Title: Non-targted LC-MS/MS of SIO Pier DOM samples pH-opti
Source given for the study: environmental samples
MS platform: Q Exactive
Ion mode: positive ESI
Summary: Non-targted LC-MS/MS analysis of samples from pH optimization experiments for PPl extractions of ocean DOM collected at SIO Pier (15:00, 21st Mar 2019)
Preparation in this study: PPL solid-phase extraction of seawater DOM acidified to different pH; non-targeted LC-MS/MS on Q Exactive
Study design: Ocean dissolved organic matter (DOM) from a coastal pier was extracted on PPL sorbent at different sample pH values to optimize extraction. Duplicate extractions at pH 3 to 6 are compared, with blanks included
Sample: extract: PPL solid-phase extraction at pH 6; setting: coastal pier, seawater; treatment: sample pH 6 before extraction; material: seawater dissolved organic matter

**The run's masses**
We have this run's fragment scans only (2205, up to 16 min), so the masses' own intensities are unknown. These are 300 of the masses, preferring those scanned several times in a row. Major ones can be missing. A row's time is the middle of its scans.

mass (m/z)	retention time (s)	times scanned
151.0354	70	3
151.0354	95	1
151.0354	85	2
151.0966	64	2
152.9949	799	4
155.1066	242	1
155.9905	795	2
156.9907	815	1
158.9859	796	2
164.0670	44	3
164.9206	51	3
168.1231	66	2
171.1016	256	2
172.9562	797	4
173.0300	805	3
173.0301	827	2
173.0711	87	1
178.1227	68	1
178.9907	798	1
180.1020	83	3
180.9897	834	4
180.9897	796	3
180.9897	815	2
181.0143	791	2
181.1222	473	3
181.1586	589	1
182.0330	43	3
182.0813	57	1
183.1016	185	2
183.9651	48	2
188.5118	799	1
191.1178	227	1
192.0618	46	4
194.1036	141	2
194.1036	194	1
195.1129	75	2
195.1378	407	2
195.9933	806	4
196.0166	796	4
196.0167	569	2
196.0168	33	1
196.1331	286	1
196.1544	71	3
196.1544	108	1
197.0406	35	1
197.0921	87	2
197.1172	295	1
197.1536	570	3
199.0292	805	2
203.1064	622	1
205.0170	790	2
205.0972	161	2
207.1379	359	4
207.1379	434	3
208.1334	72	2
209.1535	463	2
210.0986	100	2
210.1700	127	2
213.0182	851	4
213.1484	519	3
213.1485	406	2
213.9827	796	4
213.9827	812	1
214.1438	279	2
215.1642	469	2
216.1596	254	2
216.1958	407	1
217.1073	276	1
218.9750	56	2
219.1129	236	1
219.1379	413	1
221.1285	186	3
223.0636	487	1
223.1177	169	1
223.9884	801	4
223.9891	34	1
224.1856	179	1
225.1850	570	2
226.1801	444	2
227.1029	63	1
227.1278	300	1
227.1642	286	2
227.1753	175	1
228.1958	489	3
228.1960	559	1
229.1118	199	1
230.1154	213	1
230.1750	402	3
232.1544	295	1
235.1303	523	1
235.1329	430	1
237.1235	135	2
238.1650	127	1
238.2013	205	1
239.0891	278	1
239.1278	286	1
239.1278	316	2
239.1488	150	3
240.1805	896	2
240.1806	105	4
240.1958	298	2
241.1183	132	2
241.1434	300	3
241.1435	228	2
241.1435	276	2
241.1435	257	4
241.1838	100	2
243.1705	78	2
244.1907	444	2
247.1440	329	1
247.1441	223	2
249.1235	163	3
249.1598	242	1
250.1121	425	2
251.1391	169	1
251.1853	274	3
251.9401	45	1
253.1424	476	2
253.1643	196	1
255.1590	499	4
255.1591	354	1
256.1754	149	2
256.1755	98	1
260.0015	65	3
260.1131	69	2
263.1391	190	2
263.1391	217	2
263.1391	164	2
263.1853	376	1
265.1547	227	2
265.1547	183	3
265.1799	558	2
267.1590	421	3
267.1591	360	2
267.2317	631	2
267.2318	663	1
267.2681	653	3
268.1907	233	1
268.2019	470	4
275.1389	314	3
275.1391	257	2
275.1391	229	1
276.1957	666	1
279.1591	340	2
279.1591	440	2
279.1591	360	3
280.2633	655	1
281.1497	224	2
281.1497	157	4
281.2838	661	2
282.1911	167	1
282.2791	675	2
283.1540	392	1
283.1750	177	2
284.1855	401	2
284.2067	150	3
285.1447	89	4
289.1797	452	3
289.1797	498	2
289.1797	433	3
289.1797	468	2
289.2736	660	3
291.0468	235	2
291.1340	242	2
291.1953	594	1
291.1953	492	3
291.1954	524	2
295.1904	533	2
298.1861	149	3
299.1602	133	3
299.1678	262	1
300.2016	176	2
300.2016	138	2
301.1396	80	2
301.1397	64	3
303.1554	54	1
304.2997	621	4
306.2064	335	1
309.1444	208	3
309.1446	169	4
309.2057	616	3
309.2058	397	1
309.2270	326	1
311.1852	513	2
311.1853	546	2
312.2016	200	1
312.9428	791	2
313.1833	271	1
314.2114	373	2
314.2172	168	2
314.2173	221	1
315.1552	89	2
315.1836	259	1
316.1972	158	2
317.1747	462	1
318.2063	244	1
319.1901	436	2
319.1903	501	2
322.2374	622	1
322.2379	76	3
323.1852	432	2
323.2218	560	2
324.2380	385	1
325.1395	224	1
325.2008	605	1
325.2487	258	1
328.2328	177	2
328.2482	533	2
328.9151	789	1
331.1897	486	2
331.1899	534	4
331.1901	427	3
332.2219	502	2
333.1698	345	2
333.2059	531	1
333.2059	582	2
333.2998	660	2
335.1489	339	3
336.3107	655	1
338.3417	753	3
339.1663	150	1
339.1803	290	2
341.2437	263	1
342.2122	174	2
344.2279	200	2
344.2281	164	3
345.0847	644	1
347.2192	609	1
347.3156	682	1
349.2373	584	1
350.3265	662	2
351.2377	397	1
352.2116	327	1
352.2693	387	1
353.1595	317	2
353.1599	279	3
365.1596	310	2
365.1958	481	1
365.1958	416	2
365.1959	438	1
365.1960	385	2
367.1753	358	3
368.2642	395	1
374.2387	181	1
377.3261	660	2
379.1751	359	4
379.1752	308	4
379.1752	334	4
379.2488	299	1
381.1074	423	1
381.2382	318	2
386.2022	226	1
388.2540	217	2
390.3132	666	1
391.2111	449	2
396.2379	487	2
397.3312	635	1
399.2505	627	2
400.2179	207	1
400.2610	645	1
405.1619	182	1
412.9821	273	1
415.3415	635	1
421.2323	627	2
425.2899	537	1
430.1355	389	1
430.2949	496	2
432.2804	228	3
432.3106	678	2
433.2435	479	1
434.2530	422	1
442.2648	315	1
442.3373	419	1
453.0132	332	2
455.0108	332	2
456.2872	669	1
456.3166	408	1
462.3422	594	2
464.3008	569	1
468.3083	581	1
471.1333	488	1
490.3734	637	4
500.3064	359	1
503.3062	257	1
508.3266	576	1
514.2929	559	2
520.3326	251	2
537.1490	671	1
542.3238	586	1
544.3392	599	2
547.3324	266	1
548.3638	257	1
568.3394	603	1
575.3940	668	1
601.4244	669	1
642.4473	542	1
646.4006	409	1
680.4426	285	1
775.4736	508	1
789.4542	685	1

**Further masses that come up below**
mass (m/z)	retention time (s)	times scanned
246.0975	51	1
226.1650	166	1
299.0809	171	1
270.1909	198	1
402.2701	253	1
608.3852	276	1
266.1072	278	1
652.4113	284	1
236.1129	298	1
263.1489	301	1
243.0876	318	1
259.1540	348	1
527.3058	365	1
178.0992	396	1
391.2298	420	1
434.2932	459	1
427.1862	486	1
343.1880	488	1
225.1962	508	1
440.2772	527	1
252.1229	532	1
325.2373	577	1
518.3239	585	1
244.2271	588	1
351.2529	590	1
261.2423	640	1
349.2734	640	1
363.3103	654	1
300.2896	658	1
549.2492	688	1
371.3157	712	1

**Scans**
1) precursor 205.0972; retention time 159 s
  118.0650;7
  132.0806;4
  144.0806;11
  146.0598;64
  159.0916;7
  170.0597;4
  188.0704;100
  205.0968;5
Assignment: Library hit: Tryptophan; C11H12N2O2; [M+H]+; NC(Cc1c[nH]c2ccccc12)C(=O)O. Could also be O=C(O)CNCc1c[nH]c2ccccc12. Class: Organoheterocyclic compounds / Indoles and derivatives.
Peak formulas, by exact mass:
- m/z 118.0650 C8H8N+ loss of C3H5NO2
- m/z 132.0806 C9H10N+ loss of C2H3NO2
- m/z 144.0806 C10H10N+ loss of CH3NO2
- m/z 146.0598 C9H8NO+ loss of C2H5NO
- m/z 159.0916 C10H11N2+ loss of CH2O2
- m/z 170.0597 C11H8NO+ loss of H2O + NH3
- m/z 188.0704 C11H10NO2+ loss of NH3
- m/z 205.0968 precursor

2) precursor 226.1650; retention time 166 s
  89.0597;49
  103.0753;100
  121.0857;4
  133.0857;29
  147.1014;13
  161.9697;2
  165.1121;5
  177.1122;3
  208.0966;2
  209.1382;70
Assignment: [M+NH4]+ of C9H20O5, probably COCCOCCOCCOCCO. Likely class: Organooxygen compounds.
Peak formulas, by exact mass:
- m/z 89.0597 C4H9O2+
- m/z 103.0753 C5H11O2+
- m/z 133.0857 C6H13O3+
- m/z 147.1014 C7H15O3+
- m/z 165.1121 C7H17O4+ loss of C2H7NO
- m/z 209.1382 C9H21O5+ loss of NH3
Ranked candidates for C9H20O5 [M+NH4]+:
- COCCOCCOCCOCCO: 81%
- something else: 19%

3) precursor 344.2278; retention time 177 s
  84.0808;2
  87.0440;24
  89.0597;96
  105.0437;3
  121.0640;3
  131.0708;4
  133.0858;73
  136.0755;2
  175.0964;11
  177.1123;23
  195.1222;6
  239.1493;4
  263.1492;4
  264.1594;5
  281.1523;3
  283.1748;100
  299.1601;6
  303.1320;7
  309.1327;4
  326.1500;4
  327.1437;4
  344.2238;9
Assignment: [M+NH4]+ of C14H30O8, probably heptaethylene glycol, OCCOCCOCCOCCOCCOCCOCCO. Likely class: Organooxygen compounds.
Peak formulas, by exact mass:
- m/z 87.0440 C4H7O2+
- m/z 89.0597 C4H9O2+
- m/z 133.0858 C6H13O3+
- m/z 175.0964 C8H15O4+
- m/z 177.1123 C8H17O4+
- m/z 195.1222 C8H19O5+
- m/z 239.1493 C10H23O6+
- m/z 263.1492 C12H23O6+
- m/z 283.1748 C12H27O7+ loss of C2H7NO
- m/z 344.2238 precursor
Ranked candidates for C14H30O8 [M+NH4]+:
- heptaethylene glycol, OCCOCCOCCOCCOCCOCCOCCO: 78%
- something else: 22%

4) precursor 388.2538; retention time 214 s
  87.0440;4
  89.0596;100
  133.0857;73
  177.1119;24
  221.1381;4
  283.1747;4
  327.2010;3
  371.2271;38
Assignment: Octaethylene glycol, OCCOCCOCCOCCOCCOCCOCCOCCO; C16H34O9, [M+NH4]+. No standard was run. Likely class: Organooxygen compounds.
Peak formulas, by exact mass:
- m/z 89.0596 C4H9O2+
- m/z 133.0857 C6H13O3+
- m/z 177.1119 C8H17O4+
- m/z 371.2271 C16H35O9+ loss of NH3
Ranked candidates for C16H34O9 [M+NH4]+:
- Octaethylene glycol, OCCOCCOCCOCCOCCOCCOCCOCCO: 92%
- something else: 8%

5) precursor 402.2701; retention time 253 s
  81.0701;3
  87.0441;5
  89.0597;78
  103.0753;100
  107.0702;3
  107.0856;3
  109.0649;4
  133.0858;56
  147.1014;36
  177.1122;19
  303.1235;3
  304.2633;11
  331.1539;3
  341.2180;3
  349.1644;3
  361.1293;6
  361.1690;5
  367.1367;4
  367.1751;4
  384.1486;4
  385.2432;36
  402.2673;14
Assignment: [M+NH4]+ of C17H36O9, probably COCCOCCOCCOCCOCCOCCOCCOCCO. Likely class: Organooxygen compounds.
Peak formulas, by exact mass:
- m/z 87.0441 C4H7O2+
- m/z 89.0597 C4H9O2+
- m/z 103.0753 C5H11O2+
- m/z 133.0858 C6H13O3+
- m/z 147.1014 C7H15O3+
- m/z 177.1122 C8H17O4+
- m/z 385.2432 C17H37O9+ loss of NH3
- m/z 402.2673 precursor
Ranked candidates for C17H36O9 [M+NH4]+:
- COCCOCCOCCOCCOCCOCCOCCOCCO: 75%
- something else: 25%

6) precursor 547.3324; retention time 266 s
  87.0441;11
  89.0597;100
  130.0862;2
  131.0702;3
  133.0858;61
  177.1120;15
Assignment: [M+H]+ of C24H50O13, probably dodecaethylene glycol, OCCOCCOCCOCCOCCOCCOCCOCCOCCOCCOCCOCCO. Likely class: Organooxygen compounds.
Peak formulas, by exact mass:
- m/z 87.0441 C4H7O2+
- m/z 89.0597 C4H9O2+
- m/z 133.0858 C6H13O3+
- m/z 177.1120 C8H17O4+
Ranked candidates for C24H50O13 [M+H]+:
- dodecaethylene glycol, OCCOCCOCCOCCOCCOCCOCCOCCOCCOCCOCCOCCO: 84%
- something else: 16%

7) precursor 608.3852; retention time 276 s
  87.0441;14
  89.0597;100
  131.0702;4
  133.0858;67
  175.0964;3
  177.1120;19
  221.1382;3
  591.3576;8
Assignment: Formula C26H54O14, ion [M+NH4]+. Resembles HO-PEG13-OH (OCCOCCOCCOCCOCCOCCOCCOCCOCCOCCOCCOCCOCCO) but not peak for peak; possibly an isomer.
Peak formulas, by exact mass:
- m/z 87.0441 C4H7O2+
- m/z 89.0597 C4H9O2+
- m/z 133.0858 C6H13O3+
- m/z 177.1120 C8H17O4+
- m/z 221.1382 C10H21O5+

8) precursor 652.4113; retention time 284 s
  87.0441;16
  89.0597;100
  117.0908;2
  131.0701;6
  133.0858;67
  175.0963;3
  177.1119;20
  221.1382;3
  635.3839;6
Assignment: [M+NH4]+ of C28H58O15. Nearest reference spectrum HO-PEG14-OH, OCCOCCOCCOCCOCCOCCOCCOCCOCCOCCOCCOCCOCCOCCO; the fit is partial, so an isomer is as likely.
Peak formulas, by exact mass:
- m/z 87.0441 C4H7O2+
- m/z 89.0597 C4H9O2+
- m/z 117.0908 C6H13O2+
- m/z 131.0701 C6H11O3+
- m/z 133.0858 C6H13O3+
- m/z 175.0963 C8H15O4+
- m/z 177.1119 C8H17O4+
- m/z 221.1382 C10H21O5+

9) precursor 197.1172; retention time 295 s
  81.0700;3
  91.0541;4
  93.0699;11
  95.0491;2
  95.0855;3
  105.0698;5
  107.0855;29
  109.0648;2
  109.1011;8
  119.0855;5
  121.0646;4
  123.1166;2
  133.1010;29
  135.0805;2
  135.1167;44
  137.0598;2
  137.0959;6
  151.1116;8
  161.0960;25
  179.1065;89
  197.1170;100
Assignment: Putatively Loliolide (C11H16O3, [M+H]+): CC1(C)CC(O)CC2(C)OC(=O)C=C12. (Organoheterocyclic compounds / Benzofurans).
Peak formulas, by exact mass:
- m/z 81.0700 C6H9+
- m/z 91.0541 C7H7+
- m/z 93.0699 C7H9+
- m/z 95.0491 C6H7O+
- m/z 95.0855 C7H11+
- m/z 105.0698 C8H9+ loss of C3H8O3
- m/z 107.0855 C8H11+ loss of C3H6O3
- m/z 109.0648 C7H9O+ loss of C4H8O2
- m/z 109.1011 C8H13+ loss of C3H4O3
- m/z 119.0855 C9H11+ loss of C2H6O3
- m/z 121.0646 C8H9O+ loss of C3H8O2
- m/z 123.1166 C9H15+ loss of C2H2O3
- m/z 133.1010 C10H13+ loss of CH2O2 + H2O
- m/z 135.0805 C9H11O+ loss of C2H6O2
- m/z 135.1167 C10H15+ loss of CH2O3
- m/z 137.0598 C8H9O2+ loss of C3H8O
- m/z 137.0959 C9H13O+ loss of C2H4O2
- m/z 151.1116 C10H15O+ loss of CH2O2
- m/z 161.0960 C11H13O+ loss of 2 H2O
- m/z 179.1065 C11H15O2+ loss of H2O
- m/z 197.1170 precursor

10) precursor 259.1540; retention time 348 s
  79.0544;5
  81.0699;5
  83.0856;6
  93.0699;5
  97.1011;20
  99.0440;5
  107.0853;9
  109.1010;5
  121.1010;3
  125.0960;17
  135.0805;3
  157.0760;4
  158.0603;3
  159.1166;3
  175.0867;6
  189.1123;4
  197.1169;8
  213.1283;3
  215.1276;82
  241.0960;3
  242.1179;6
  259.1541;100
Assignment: [M+H]+ of C13H22O5; best candidate, uncertain: 1,4,7-trioxacyclohexadecane-8,16-dione, O=C1CCCCCCCC(=O)OCCOCCO1.
Peak formulas, by exact mass:
- m/z 79.0544 C6H7+
- m/z 81.0699 C6H9+
- m/z 83.0856 C6H11+
- m/z 93.0699 C7H9+
- m/z 97.1011 C7H13+
- m/z 99.0440 C5H7O2+
- m/z 107.0853 C8H11+
- m/z 109.1010 C8H13+
- m/z 125.0960 C8H13O+
- m/z 189.1123 C9H17O4+ loss of C4H6O
- m/z 197.1169 C11H17O3+ loss of C2H6O2
- m/z 215.1276 C11H19O4+ loss of C2H4O
- m/z 259.1541 precursor
Ranked candidates:
- 1,4,7-trioxacyclohexadecane-8,16-dione, O=C1CCCCCCCC(=O)OCCOCCO1 as [M+H]+: 53%
- 9-[2-(2-hydroxyethoxy)ethoxy]-9-oxononanoic acid, O=C(O)CCCCCCCC(=O)OCCOCCO as [M+H-H2O]+: 5%
- bis(2-hydroxyethyl) nonanedioate, O=C(CCCCCCCC(=O)OCCO)OCCO as [M+H-H2O]+: 4%
- something else: 38%

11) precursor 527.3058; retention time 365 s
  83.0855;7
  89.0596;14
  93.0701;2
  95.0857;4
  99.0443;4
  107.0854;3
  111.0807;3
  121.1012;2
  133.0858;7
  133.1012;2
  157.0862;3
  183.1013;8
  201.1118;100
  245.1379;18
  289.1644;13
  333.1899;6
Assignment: [M+H]+ of C24H46O12, probably O=C(CCCCCCC(=O)OCCOCCOCCOCCO)OCCOCCOCCOCCO.
Peak formulas, by exact mass:
- m/z 83.0855 C6H11+
- m/z 89.0596 C4H9O2+
- m/z 99.0443 C5H7O2+
- m/z 133.0858 C6H13O3+
- m/z 183.1013 C10H15O3+
- m/z 201.1118 C10H17O4+
- m/z 245.1379 C12H21O5+
- m/z 289.1644 C14H25O6+
- m/z 333.1899 C16H29O7+
Ranked candidates for C24H46O12 [M+H]+:
- O=C(CCCCCCC(=O)OCCOCCOCCOCCO)OCCOCCOCCOCCO: 73%
- something else: 27%

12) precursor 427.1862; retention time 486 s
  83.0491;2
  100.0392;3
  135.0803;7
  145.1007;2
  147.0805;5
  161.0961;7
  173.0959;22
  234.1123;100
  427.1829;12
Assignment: [M+H]+ of C23H26N2O6; best candidate, uncertain: CC(C)(c1ccc(OCC2CNC(=O)O2)cc1)c1ccc(OCC2CNC(=O)O2)cc1.
Peak formulas, by exact mass:
- m/z 135.0803 C9H11O+
- m/z 147.0805 C10H11O+
- m/z 161.0961 C11H13O+
- m/z 173.0959 C12H13O+
- m/z 234.1123 C13H16NO3+
- m/z 427.1829 precursor
Ranked candidates for C23H26N2O6 [M+H]+:
- CC(C)(c1ccc(OCC2CNC(=O)O2)cc1)c1ccc(OCC2CNC(=O)O2)cc1: 56%
- something else: 44%

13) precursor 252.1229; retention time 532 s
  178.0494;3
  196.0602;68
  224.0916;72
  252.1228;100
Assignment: [M+H]+ of C13H17NO4, probably CCOC(=O)c1cc(C(=O)OCC)c(C)nc1C. Likely class: Pyridines and derivatives.
Peak formulas, by exact mass:
- m/z 196.0602 C9H10NO4+ loss of C4H8
- m/z 224.0916 C11H14NO4+ loss of C2H4
- m/z 252.1228 precursor
Ranked candidates for C13H17NO4 [M+H]+:
- CCOC(=O)c1cc(C(=O)OCC)c(C)nc1C: 73%
- diethyl 2-ethylpyridine-3,5-dicarboxylate, CCOC(=O)c1cnc(CC)c(C(=O)OCC)c1: 8%
- something else: 19%

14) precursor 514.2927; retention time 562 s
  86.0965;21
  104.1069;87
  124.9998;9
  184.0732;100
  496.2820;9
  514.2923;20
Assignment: Lipid: LPC 18:5 (C26H44NO7P, [M+H]+).
Peak formulas, by exact mass:
- m/z 86.0965 C5H12N+
- m/z 104.1069 C5H14NO+
- m/z 124.9998 C2H6O4P+
- m/z 184.0732 C5H15NO4P+
- m/z 496.2820 C26H43NO6P+ loss of H2O
- m/z 514.2923 precursor

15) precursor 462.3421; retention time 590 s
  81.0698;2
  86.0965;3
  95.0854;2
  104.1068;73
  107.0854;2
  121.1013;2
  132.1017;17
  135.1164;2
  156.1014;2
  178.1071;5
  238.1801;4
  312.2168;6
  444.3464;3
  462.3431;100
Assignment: Tentatively LDGCC 14:0, CCCCCCCCCCCCCC(=O)OCC(O)COC(OCC[N+](C)(C)C)C(=O)[O-] or a related isomer (C24H47NO7, [M+H]+).
Peak formulas, by exact mass:
- m/z 86.0965 C5H12N+
- m/z 104.1068 C5H14NO+
- m/z 132.1017 C6H14NO2+
- m/z 178.1071 C7H16NO4+
- m/z 238.1801 C14H24NO2+
- m/z 462.3431 precursor
Ranked candidates for C24H47NO7 [M+H]+:
- LDGCC 14:0, CCCCCCCCCCCCCC(=O)OCC(O)COC(OCC[N+](C)(C)C)C(=O)[O-]: 43%
- something else: 57%

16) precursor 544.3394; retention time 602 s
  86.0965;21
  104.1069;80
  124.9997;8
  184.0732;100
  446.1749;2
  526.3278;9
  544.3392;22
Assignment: Fragments are those of a lysophosphatidylcholine. Mass fits LPC 20:4, C28H50NO7P, as [M+H]+.
Peak formulas, by exact mass:
- m/z 86.0965 C5H12N+
- m/z 104.1069 C5H14NO+
- m/z 124.9997 C2H6O4P+
- m/z 184.0732 C5H15NO4P+
- m/z 526.3278 C28H49NO6P+ loss of H2O
- m/z 544.3392 precursor

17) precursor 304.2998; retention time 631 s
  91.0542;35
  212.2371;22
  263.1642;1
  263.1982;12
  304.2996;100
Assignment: [M]+ of C21H38N: Benzododecinium, CCCCCCCCCCCC[N+](C)(C)Cc1ccccc1, or an isomer much like it. Likely class: Benzene and substituted derivatives.
Peak formulas, by exact mass:
- m/z 91.0542 C7H7+
- m/z 212.2371 C14H30N+ loss of C7H8
- m/z 304.2996 precursor

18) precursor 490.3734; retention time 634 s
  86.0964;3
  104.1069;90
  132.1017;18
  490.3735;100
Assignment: Likely LDGCC 16:0, CCCCCCCCCCCCCCCC(=O)OCC(O)COC(OCC[N+](C)(C)C)C(=O)[O-] or a close isomer (C26H51NO7, [M+H]+).
Peak formulas, by exact mass:
- m/z 104.1069 C5H14NO+
- m/z 132.1017 C6H14NO2+
- m/z 490.3735 precursor

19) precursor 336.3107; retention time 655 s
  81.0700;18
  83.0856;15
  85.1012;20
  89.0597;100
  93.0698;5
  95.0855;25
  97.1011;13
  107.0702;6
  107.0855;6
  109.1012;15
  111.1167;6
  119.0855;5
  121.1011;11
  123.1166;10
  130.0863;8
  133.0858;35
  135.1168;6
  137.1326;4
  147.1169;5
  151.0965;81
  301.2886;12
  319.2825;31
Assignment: Tentatively Triethylene Glycol Monododecyl Ether, CCCCCCCCCCCCOCCOCCOCCO or a related isomer (C18H38O4, [M+NH4]+). Likely class: Organooxygen compounds.
Peak formulas, by exact mass:
- m/z 81.0700 C6H9+
- m/z 83.0856 C6H11+
- m/z 85.1012 C6H13+
- m/z 93.0698 C7H9+
- m/z 95.0855 C7H11+
- m/z 97.1011 C7H13+
- m/z 107.0702 C4H11O3+
- m/z 107.0855 C8H11+
- m/z 109.1012 C8H13+
- m/z 111.1167 C8H15+
- m/z 119.0855 C9H11+
- m/z 121.1011 C9H13+
- m/z 123.1166 C9H15+
- m/z 135.1168 C10H15+
- m/z 137.1326 C10H17+
- m/z 147.1169 C11H15+
- m/z 151.0965 C6H15O4+

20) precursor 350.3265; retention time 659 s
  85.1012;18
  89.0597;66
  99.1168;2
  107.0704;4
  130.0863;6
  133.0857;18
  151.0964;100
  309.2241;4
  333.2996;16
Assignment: Tentatively 2-[2-(2-tridecoxyethoxy)ethoxy]ethanol, CCCCCCCCCCCCCOCCOCCOCCO or a related isomer (C19H40O4, [M+NH4]+). Likely class: Organooxygen compounds.
Peak formulas, by exact mass:
- m/z 85.1012 C6H13+
- m/z 107.0704 C4H11O3+
- m/z 151.0964 C6H15O4+
- m/z 333.2996 C19H41O4+ loss of NH3

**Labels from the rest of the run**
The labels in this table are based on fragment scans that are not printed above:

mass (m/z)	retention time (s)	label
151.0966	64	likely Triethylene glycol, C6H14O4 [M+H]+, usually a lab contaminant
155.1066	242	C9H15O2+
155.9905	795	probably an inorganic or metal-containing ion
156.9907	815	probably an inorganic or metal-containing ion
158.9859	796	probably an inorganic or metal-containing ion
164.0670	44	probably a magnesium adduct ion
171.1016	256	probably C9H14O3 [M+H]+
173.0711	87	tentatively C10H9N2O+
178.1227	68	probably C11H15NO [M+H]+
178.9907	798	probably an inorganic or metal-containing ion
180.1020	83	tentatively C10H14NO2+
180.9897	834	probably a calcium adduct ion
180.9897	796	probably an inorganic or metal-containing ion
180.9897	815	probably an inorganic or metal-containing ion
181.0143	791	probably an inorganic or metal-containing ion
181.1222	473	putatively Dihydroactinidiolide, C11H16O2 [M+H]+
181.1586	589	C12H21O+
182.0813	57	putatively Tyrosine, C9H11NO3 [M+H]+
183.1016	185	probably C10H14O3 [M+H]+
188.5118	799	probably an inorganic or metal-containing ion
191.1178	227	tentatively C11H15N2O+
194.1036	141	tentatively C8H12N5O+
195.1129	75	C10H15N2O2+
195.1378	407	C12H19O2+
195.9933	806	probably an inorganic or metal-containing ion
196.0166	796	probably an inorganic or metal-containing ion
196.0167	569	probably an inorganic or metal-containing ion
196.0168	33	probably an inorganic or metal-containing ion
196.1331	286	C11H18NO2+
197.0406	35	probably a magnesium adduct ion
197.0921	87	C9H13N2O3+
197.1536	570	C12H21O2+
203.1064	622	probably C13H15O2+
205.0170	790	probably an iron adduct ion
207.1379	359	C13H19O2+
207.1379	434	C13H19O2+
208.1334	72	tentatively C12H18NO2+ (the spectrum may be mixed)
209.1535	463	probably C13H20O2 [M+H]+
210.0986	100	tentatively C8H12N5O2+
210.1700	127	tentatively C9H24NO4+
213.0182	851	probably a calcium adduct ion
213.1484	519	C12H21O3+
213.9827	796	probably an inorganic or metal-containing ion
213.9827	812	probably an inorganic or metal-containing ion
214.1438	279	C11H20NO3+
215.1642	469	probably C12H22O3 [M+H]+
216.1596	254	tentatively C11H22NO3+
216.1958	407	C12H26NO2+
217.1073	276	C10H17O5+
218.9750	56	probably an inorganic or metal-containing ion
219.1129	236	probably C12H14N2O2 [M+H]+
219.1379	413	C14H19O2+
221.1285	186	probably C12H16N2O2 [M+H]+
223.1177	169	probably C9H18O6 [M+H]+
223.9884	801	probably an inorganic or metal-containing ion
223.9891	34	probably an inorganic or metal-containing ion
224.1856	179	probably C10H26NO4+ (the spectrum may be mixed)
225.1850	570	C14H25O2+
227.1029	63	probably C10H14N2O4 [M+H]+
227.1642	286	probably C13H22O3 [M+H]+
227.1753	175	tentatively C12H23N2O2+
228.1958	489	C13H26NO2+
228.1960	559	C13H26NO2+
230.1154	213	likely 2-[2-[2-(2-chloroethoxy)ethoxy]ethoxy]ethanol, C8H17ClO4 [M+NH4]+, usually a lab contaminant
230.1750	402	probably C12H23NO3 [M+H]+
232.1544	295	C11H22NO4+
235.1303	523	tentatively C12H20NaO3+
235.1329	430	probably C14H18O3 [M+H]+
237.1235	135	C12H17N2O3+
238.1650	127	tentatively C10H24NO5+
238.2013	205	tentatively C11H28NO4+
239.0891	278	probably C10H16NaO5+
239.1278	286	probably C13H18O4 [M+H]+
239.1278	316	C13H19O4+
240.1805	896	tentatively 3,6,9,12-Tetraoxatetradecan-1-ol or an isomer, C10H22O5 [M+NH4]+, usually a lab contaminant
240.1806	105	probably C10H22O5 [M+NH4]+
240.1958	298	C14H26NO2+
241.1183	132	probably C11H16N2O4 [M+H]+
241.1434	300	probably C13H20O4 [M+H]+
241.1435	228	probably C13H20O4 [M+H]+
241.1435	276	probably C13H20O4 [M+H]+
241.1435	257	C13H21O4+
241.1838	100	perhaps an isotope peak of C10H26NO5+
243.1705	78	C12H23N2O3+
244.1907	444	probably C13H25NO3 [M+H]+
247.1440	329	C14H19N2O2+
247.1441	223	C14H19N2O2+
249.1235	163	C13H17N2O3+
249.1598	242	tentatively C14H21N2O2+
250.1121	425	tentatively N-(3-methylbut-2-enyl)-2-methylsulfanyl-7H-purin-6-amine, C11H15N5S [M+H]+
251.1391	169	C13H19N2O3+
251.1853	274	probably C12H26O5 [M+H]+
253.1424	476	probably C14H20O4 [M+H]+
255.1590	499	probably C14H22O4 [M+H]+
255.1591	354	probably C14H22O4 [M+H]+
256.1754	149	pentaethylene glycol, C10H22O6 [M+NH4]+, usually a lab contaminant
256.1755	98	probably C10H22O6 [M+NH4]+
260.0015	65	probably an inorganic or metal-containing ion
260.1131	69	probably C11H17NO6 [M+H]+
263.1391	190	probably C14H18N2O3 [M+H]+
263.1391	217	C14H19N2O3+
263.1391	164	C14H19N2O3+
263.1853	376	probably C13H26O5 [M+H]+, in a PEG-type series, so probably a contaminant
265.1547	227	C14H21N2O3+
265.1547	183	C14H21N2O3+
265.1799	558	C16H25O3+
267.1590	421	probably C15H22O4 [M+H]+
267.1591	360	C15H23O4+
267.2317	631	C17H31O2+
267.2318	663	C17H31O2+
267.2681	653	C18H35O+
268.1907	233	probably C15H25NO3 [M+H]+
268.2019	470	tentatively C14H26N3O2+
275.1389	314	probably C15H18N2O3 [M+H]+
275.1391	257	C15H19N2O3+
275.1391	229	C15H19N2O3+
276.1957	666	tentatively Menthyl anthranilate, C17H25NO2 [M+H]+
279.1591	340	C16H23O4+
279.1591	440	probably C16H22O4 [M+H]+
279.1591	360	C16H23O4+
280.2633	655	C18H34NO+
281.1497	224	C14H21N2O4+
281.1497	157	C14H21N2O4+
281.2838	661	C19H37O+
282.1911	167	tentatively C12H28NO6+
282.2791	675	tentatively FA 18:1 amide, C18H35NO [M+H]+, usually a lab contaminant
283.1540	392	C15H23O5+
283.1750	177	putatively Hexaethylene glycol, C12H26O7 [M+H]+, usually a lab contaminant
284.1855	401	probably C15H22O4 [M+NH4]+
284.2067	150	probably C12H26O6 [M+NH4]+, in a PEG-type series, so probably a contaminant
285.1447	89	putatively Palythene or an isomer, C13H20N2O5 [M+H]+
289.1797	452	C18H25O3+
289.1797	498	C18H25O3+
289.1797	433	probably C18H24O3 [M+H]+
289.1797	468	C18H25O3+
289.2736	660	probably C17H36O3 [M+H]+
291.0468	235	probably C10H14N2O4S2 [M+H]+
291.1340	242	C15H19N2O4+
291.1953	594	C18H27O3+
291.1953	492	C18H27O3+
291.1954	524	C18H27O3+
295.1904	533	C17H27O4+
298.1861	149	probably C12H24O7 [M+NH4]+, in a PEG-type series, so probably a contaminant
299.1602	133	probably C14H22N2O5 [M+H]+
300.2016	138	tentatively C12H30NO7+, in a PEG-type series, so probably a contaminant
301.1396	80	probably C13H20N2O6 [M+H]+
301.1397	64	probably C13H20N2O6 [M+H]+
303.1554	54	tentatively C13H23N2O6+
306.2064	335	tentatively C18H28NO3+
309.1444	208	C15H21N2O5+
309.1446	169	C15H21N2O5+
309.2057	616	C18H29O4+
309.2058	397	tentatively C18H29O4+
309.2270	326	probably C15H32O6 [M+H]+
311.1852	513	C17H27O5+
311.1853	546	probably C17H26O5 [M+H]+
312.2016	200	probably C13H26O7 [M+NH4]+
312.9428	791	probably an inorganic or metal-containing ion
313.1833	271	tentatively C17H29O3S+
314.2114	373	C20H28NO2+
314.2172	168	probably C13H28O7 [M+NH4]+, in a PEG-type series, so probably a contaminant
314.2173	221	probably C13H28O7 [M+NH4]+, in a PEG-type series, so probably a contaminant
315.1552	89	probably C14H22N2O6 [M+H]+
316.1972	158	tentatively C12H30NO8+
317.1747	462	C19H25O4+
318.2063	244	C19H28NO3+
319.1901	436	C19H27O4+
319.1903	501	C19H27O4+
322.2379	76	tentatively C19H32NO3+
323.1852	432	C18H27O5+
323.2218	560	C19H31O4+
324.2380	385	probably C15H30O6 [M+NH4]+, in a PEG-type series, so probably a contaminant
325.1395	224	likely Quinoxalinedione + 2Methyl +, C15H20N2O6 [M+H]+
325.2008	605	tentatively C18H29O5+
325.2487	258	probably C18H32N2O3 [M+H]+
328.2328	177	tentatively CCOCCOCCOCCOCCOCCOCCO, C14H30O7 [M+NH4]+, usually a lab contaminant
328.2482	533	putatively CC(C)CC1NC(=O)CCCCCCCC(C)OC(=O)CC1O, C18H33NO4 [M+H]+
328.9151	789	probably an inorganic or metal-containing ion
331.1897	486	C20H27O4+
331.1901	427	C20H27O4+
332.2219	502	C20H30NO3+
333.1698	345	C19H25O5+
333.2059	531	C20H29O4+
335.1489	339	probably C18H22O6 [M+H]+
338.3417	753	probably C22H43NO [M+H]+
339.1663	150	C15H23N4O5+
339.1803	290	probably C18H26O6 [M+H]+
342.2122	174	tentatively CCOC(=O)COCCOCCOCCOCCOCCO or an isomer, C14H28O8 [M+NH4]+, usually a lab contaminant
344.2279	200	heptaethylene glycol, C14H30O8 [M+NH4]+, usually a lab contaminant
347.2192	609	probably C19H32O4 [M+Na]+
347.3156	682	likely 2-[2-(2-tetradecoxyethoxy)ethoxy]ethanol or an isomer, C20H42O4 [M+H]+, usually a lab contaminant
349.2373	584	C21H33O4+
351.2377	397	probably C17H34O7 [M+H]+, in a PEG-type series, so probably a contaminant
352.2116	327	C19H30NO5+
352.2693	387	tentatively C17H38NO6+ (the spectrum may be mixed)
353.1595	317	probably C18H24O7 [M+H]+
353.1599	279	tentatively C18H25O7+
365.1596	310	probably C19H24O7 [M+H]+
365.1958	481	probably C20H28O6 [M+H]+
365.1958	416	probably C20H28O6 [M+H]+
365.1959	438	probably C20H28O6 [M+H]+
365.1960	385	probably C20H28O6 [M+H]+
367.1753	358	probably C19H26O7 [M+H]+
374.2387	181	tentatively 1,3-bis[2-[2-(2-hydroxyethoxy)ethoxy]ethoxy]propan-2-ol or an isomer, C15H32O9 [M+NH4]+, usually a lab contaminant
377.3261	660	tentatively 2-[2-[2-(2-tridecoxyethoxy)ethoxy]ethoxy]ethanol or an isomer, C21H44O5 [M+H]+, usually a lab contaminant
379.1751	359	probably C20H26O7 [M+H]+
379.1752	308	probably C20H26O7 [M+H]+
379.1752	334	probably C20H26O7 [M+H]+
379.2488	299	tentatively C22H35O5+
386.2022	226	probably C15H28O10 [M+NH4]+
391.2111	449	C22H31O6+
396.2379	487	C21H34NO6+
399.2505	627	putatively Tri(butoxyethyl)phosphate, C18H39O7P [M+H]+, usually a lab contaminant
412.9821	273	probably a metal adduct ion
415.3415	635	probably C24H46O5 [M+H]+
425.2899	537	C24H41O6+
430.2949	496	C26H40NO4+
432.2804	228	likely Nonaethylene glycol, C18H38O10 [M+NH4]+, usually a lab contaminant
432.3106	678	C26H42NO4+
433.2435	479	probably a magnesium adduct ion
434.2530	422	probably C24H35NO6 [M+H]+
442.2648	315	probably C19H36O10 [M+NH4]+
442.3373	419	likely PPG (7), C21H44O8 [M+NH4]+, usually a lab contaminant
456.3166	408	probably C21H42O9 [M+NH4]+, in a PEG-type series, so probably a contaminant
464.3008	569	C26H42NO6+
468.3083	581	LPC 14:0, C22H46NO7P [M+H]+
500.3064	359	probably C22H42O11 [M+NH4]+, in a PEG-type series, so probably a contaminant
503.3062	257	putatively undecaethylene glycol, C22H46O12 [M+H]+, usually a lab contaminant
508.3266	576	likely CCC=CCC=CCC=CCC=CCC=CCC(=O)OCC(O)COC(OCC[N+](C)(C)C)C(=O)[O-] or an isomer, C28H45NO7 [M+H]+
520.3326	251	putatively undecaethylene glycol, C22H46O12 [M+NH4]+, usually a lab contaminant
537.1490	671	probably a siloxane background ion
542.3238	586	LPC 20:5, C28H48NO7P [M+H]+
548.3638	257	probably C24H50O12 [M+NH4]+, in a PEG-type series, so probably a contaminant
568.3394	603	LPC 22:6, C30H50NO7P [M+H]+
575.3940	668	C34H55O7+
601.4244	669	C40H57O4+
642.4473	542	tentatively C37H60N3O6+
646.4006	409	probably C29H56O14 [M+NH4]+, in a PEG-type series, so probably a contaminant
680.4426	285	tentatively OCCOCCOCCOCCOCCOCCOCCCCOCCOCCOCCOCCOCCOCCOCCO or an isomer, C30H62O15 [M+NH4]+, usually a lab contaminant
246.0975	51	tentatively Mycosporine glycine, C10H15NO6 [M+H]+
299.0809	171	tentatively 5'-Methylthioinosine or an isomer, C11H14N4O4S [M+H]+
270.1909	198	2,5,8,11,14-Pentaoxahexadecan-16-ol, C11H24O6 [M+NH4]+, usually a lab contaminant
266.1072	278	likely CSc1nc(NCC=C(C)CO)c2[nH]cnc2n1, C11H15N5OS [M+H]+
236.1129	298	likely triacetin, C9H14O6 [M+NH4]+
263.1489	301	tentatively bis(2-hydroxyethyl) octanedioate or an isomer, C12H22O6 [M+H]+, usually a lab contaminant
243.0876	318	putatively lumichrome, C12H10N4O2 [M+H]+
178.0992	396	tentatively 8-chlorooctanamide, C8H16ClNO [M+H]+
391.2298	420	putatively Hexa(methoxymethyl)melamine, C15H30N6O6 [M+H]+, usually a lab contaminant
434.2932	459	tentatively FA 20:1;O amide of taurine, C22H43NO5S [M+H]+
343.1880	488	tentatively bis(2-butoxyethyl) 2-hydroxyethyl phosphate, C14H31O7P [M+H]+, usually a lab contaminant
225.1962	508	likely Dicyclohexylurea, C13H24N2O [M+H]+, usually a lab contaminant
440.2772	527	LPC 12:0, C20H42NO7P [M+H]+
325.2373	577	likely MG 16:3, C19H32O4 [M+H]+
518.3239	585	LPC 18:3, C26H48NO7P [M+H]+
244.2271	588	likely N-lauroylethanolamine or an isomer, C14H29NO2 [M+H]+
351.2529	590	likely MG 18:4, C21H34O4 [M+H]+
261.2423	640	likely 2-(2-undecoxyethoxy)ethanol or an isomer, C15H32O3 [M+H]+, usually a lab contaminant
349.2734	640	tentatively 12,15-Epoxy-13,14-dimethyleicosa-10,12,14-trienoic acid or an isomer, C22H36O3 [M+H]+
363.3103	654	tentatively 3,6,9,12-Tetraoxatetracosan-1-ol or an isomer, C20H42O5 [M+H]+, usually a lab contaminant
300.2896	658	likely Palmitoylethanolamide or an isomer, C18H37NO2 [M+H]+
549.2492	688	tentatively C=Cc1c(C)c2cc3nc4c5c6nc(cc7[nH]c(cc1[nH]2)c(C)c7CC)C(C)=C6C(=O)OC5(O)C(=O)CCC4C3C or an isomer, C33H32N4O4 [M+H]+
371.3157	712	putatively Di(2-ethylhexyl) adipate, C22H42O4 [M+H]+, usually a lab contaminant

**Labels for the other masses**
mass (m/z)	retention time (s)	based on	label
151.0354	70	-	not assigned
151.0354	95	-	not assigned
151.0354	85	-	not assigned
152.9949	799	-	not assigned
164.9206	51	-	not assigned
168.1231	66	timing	probably [M+NH4]+ of the molecule that gives 151.0966 (likely Triethylene glycol), usually a lab contaminant
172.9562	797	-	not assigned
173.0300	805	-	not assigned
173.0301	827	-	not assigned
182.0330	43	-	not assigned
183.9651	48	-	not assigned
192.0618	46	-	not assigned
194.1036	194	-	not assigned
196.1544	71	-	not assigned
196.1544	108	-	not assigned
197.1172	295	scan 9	putatively Loliolide, C11H16O3 [M+H]+
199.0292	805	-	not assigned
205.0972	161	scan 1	putatively Tryptophan or an isomer, C11H12N2O2 [M+H]+
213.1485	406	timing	probably [M+H-NH3]+ of the molecule that gives 230.1750 (C12H23NO3)
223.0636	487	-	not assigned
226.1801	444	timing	probably [M+H-H2O]+ of the molecule that gives 244.1907 (C13H25NO3)
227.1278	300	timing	probably [M+H-2H2O]+ of the molecule that gives 263.1489 (tentatively bis(2-hydroxyethyl) octanedioate or an isomer), usually a lab contaminant
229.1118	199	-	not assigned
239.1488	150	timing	probably [M+H]+ of the molecule that gives 256.1754 (pentaethylene glycol), usually a lab contaminant
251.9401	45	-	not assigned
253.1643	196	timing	probably [M+H]+ of the molecule that gives 270.1909 (2,5,8,11,14-Pentaoxahexadecan-16-ol), usually a lab contaminant
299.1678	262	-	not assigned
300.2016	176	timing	probably [M+NH4]+ of the molecule that gives 283.1750 (putatively Hexaethylene glycol), usually a lab contaminant
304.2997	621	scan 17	Benzododecinium or an isomer, C21H38N [M]+, usually a lab contaminant
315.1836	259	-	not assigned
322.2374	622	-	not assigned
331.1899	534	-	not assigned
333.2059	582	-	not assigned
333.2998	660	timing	probably [M+H]+ of the molecule that gives 350.3265 (tentatively 2-[2-(2-tridecoxyethoxy)ethoxy]ethanol or an isomer), usually a lab contaminant
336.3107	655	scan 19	tentatively Triethylene Glycol Monododecyl Ether or an isomer, C18H38O4 [M+NH4]+, usually a lab contaminant
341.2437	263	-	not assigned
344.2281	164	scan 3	likely heptaethylene glycol, C14H30O8 [M+NH4]+, usually a lab contaminant
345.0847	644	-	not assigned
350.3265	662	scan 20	tentatively 2-[2-(2-tridecoxyethoxy)ethoxy]ethanol or an isomer, C19H40O4 [M+NH4]+, usually a lab contaminant
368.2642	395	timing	probably [M+NH4]+ of the molecule that gives 351.2377 (C17H34O7), in a PEG-type series, so probably a contaminant
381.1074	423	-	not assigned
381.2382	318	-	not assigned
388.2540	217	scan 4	Octaethylene glycol, C16H34O9 [M+NH4]+, usually a lab contaminant
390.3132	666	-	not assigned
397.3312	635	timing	probably [M+H-H2O]+ of the molecule that gives 415.3415 (C24H46O5)
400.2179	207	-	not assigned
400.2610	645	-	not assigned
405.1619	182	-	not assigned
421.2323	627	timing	probably [M+Na]+ of the molecule that gives 399.2505 (putatively Tri(butoxyethyl)phosphate), usually a lab contaminant
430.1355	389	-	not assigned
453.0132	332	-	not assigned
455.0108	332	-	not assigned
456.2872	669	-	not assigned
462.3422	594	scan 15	tentatively LDGCC 14:0 or an isomer, C24H47NO7 [M+H]+
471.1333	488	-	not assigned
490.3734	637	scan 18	likely LDGCC 16:0 or an isomer, C26H51NO7 [M+H]+
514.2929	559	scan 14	LPC 18:5, C26H44NO7P [M+H]+
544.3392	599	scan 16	LPC 20:4, C28H50NO7P [M+H]+
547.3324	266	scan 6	likely dodecaethylene glycol, C24H50O13 [M+H]+, usually a lab contaminant
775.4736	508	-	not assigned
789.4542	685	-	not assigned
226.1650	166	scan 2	likely COCCOCCOCCOCCO, C9H20O5 [M+NH4]+, usually a lab contaminant
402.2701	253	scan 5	likely COCCOCCOCCOCCOCCOCCOCCOCCO, C17H36O9 [M+NH4]+, usually a lab contaminant
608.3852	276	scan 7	tentatively HO-PEG13-OH or an isomer, C26H54O14 [M+NH4]+, usually a lab contaminant
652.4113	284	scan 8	tentatively HO-PEG14-OH or an isomer, C28H58O15 [M+NH4]+, usually a lab contaminant
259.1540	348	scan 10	tentatively 1,4,7-trioxacyclohexadecane-8,16-dione, C13H22O5 [M+H]+, usually a lab contaminant
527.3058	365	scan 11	likely O=C(CCCCCCC(=O)OCCOCCOCCOCCO)OCCOCCOCCOCCO, C24H46O12 [M+H]+, usually a lab contaminant
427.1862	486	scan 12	tentatively CC(C)(c1ccc(OCC2CNC(=O)O2)cc1)c1ccc(OCC2CNC(=O)O2)cc1, C23H26N2O6 [M+H]+, usually a lab contaminant
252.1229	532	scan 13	likely CCOC(=O)c1cc(C(=O)OCC)c(C)nc1C, C13H17NO4 [M+H]+

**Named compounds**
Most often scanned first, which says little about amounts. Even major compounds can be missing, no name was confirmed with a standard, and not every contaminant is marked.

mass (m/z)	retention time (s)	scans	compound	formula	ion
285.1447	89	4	putatively Palythene or an isomer	C13H20N2O5	[M+H]+
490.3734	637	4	likely LDGCC 16:0 or an isomer	C26H51NO7	[M+H]+
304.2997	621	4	Benzododecinium or an isomer, usually a lab contaminant	C21H38N	[M]+
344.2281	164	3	likely heptaethylene glycol, usually a lab contaminant	C14H30O8	[M+NH4]+
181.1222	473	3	putatively Dihydroactinidiolide	C11H16O2	[M+H]+
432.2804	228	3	likely Nonaethylene glycol, usually a lab contaminant	C18H38O10	[M+NH4]+
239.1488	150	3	pentaethylene glycol, usually a lab contaminant	C10H22O6	probably [M+H]+
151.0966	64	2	likely Triethylene glycol, usually a lab contaminant	C6H14O4	[M+H]+
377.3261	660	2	tentatively 2-[2-[2-(2-tridecoxyethoxy)ethoxy]ethoxy]ethanol or an isomer, usually a lab contaminant	C21H44O5	[M+H]+
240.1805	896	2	tentatively 3,6,9,12-Tetraoxatetradecan-1-ol or an isomer, usually a lab contaminant	C10H22O5	[M+NH4]+
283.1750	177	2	putatively Hexaethylene glycol, usually a lab contaminant	C12H26O7	[M+H]+
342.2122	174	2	tentatively CCOC(=O)COCCOCCOCCOCCOCCO or an isomer, usually a lab contaminant	C14H28O8	[M+NH4]+
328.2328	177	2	tentatively CCOCCOCCOCCOCCOCCOCCO, usually a lab contaminant	C14H30O7	[M+NH4]+
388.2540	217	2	Octaethylene glycol, usually a lab contaminant	C16H34O9	[M+NH4]+
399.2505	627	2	putatively Tri(butoxyethyl)phosphate, usually a lab contaminant	C18H39O7P	[M+H]+
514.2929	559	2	LPC 18:5	C26H44NO7P	[M+H]+
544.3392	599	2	LPC 20:4	C28H50NO7P	[M+H]+
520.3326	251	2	putatively undecaethylene glycol, usually a lab contaminant	C22H46O12	[M+NH4]+
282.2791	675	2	tentatively FA 18:1 amide, usually a lab contaminant	C18H35NO	[M+H]+
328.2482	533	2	putatively CC(C)CC1NC(=O)CCCCCCCC(C)OC(=O)CC1O	C18H33NO4	[M+H]+
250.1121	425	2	tentatively N-(3-methylbut-2-enyl)-2-methylsulfanyl-7H-purin-6-amine	C11H15N5S	[M+H]+
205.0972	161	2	putatively Tryptophan or an isomer	C11H12N2O2	[M+H]+
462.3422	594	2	tentatively LDGCC 14:0 or an isomer	C24H47NO7	[M+H]+
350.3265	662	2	tentatively 2-[2-(2-tridecoxyethoxy)ethoxy]ethanol or an isomer, usually a lab contaminant	C19H40O4	[M+NH4]+
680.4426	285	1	tentatively OCCOCCOCCOCCOCCOCCOCCCCOCCOCCOCCOCCOCCOCCOCCO or an isomer, usually a lab contaminant	C30H62O15	[M+NH4]+
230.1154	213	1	likely 2-[2-[2-(2-chloroethoxy)ethoxy]ethoxy]ethanol, usually a lab contaminant	C8H17ClO4	[M+NH4]+
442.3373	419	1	likely PPG (7), usually a lab contaminant	C21H44O8	[M+NH4]+
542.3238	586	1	LPC 20:5	C28H48NO7P	[M+H]+
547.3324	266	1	likely dodecaethylene glycol, usually a lab contaminant	C24H50O13	[M+H]+
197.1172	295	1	putatively Loliolide	C11H16O3	[M+H]+
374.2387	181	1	tentatively 1,3-bis[2-[2-(2-hydroxyethoxy)ethoxy]ethoxy]propan-2-ol or an isomer, usually a lab contaminant	C15H32O9	[M+NH4]+
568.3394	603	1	LPC 22:6	C30H50NO7P	[M+H]+
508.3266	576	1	likely CCC=CCC=CCC=CCC=CCC=CCC(=O)OCC(O)COC(OCC[N+](C)(C)C)C(=O)[O-] or an isomer	C28H45NO7	[M+H]+
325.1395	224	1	likely Quinoxalinedione + 2Methyl +	C15H20N2O6	[M+H]+
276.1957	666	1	tentatively Menthyl anthranilate	C17H25NO2	[M+H]+
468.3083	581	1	LPC 14:0	C22H46NO7P	[M+H]+
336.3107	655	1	tentatively Triethylene Glycol Monododecyl Ether or an isomer, usually a lab contaminant	C18H38O4	[M+NH4]+
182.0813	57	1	putatively Tyrosine	C9H11NO3	[M+H]+
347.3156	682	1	likely 2-[2-(2-tetradecoxyethoxy)ethoxy]ethanol or an isomer, usually a lab contaminant	C20H42O4	[M+H]+
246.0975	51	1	tentatively Mycosporine glycine	C10H15NO6	[M+H]+
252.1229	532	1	likely CCOC(=O)c1cc(C(=O)OCC)c(C)nc1C	C13H17NO4	[M+H]+
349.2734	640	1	tentatively 12,15-Epoxy-13,14-dimethyleicosa-10,12,14-trienoic acid or an isomer	C22H36O3	[M+H]+
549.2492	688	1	tentatively C=Cc1c(C)c2cc3nc4c5c6nc(cc7[nH]c(cc1[nH]2)c(C)c7CC)C(C)=C6C(=O)OC5(O)C(=O)CCC4C3C or an isomer	C33H32N4O4	[M+H]+
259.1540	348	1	tentatively 1,4,7-trioxacyclohexadecane-8,16-dione, usually a lab contaminant	C13H22O5	[M+H]+
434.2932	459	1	tentatively FA 20:1;O amide of taurine	C22H43NO5S	[M+H]+
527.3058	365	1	likely O=C(CCCCCCC(=O)OCCOCCOCCOCCO)OCCOCCOCCOCCO, usually a lab contaminant	C24H46O12	[M+H]+
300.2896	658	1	likely Palmitoylethanolamide or an isomer	C18H37NO2	[M+H]+
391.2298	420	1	putatively Hexa(methoxymethyl)melamine, usually a lab contaminant	C15H30N6O6	[M+H]+
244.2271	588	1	likely N-lauroylethanolamine or an isomer	C14H29NO2	[M+H]+
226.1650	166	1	likely COCCOCCOCCOCCO, usually a lab contaminant	C9H20O5	[M+NH4]+
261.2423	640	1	likely 2-(2-undecoxyethoxy)ethanol or an isomer, usually a lab contaminant	C15H32O3	[M+H]+
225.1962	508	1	likely Dicyclohexylurea, usually a lab contaminant	C13H24N2O	[M+H]+
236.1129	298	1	likely triacetin	C9H14O6	[M+NH4]+
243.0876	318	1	putatively lumichrome	C12H10N4O2	[M+H]+
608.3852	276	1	tentatively HO-PEG13-OH or an isomer, usually a lab contaminant	C26H54O14	[M+NH4]+
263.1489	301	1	tentatively bis(2-hydroxyethyl) octanedioate or an isomer, usually a lab contaminant	C12H22O6	[M+H]+
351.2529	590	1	likely MG 18:4	C21H34O4	[M+H]+
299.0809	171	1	tentatively 5'-Methylthioinosine or an isomer	C11H14N4O4S	[M+H]+
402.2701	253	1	likely COCCOCCOCCOCCOCCOCCOCCOCCO, usually a lab contaminant	C17H36O9	[M+NH4]+
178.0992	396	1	tentatively 8-chlorooctanamide	C8H16ClNO	[M+H]+
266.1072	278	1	likely CSc1nc(NCC=C(C)CO)c2[nH]cnc2n1	C11H15N5OS	[M+H]+
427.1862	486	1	tentatively CC(C)(c1ccc(OCC2CNC(=O)O2)cc1)c1ccc(OCC2CNC(=O)O2)cc1, usually a lab contaminant	C23H26N2O6	[M+H]+
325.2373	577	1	likely MG 16:3	C19H32O4	[M+H]+
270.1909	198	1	2,5,8,11,14-Pentaoxahexadecan-16-ol, usually a lab contaminant	C11H24O6	[M+NH4]+
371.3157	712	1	putatively Di(2-ethylhexyl) adipate, usually a lab contaminant	C22H42O4	[M+H]+
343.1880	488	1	tentatively bis(2-butoxyethyl) 2-hydroxyethyl phosphate, usually a lab contaminant	C14H31O7P	[M+H]+
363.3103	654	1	tentatively 3,6,9,12-Tetraoxatetracosan-1-ol or an isomer, usually a lab contaminant	C20H42O5	[M+H]+
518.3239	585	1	LPC 18:3	C26H48NO7P	[M+H]+
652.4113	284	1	tentatively HO-PEG14-OH or an isomer, usually a lab contaminant	C28H58O15	[M+NH4]+
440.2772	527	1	LPC 12:0	C20H42NO7P	[M+H]+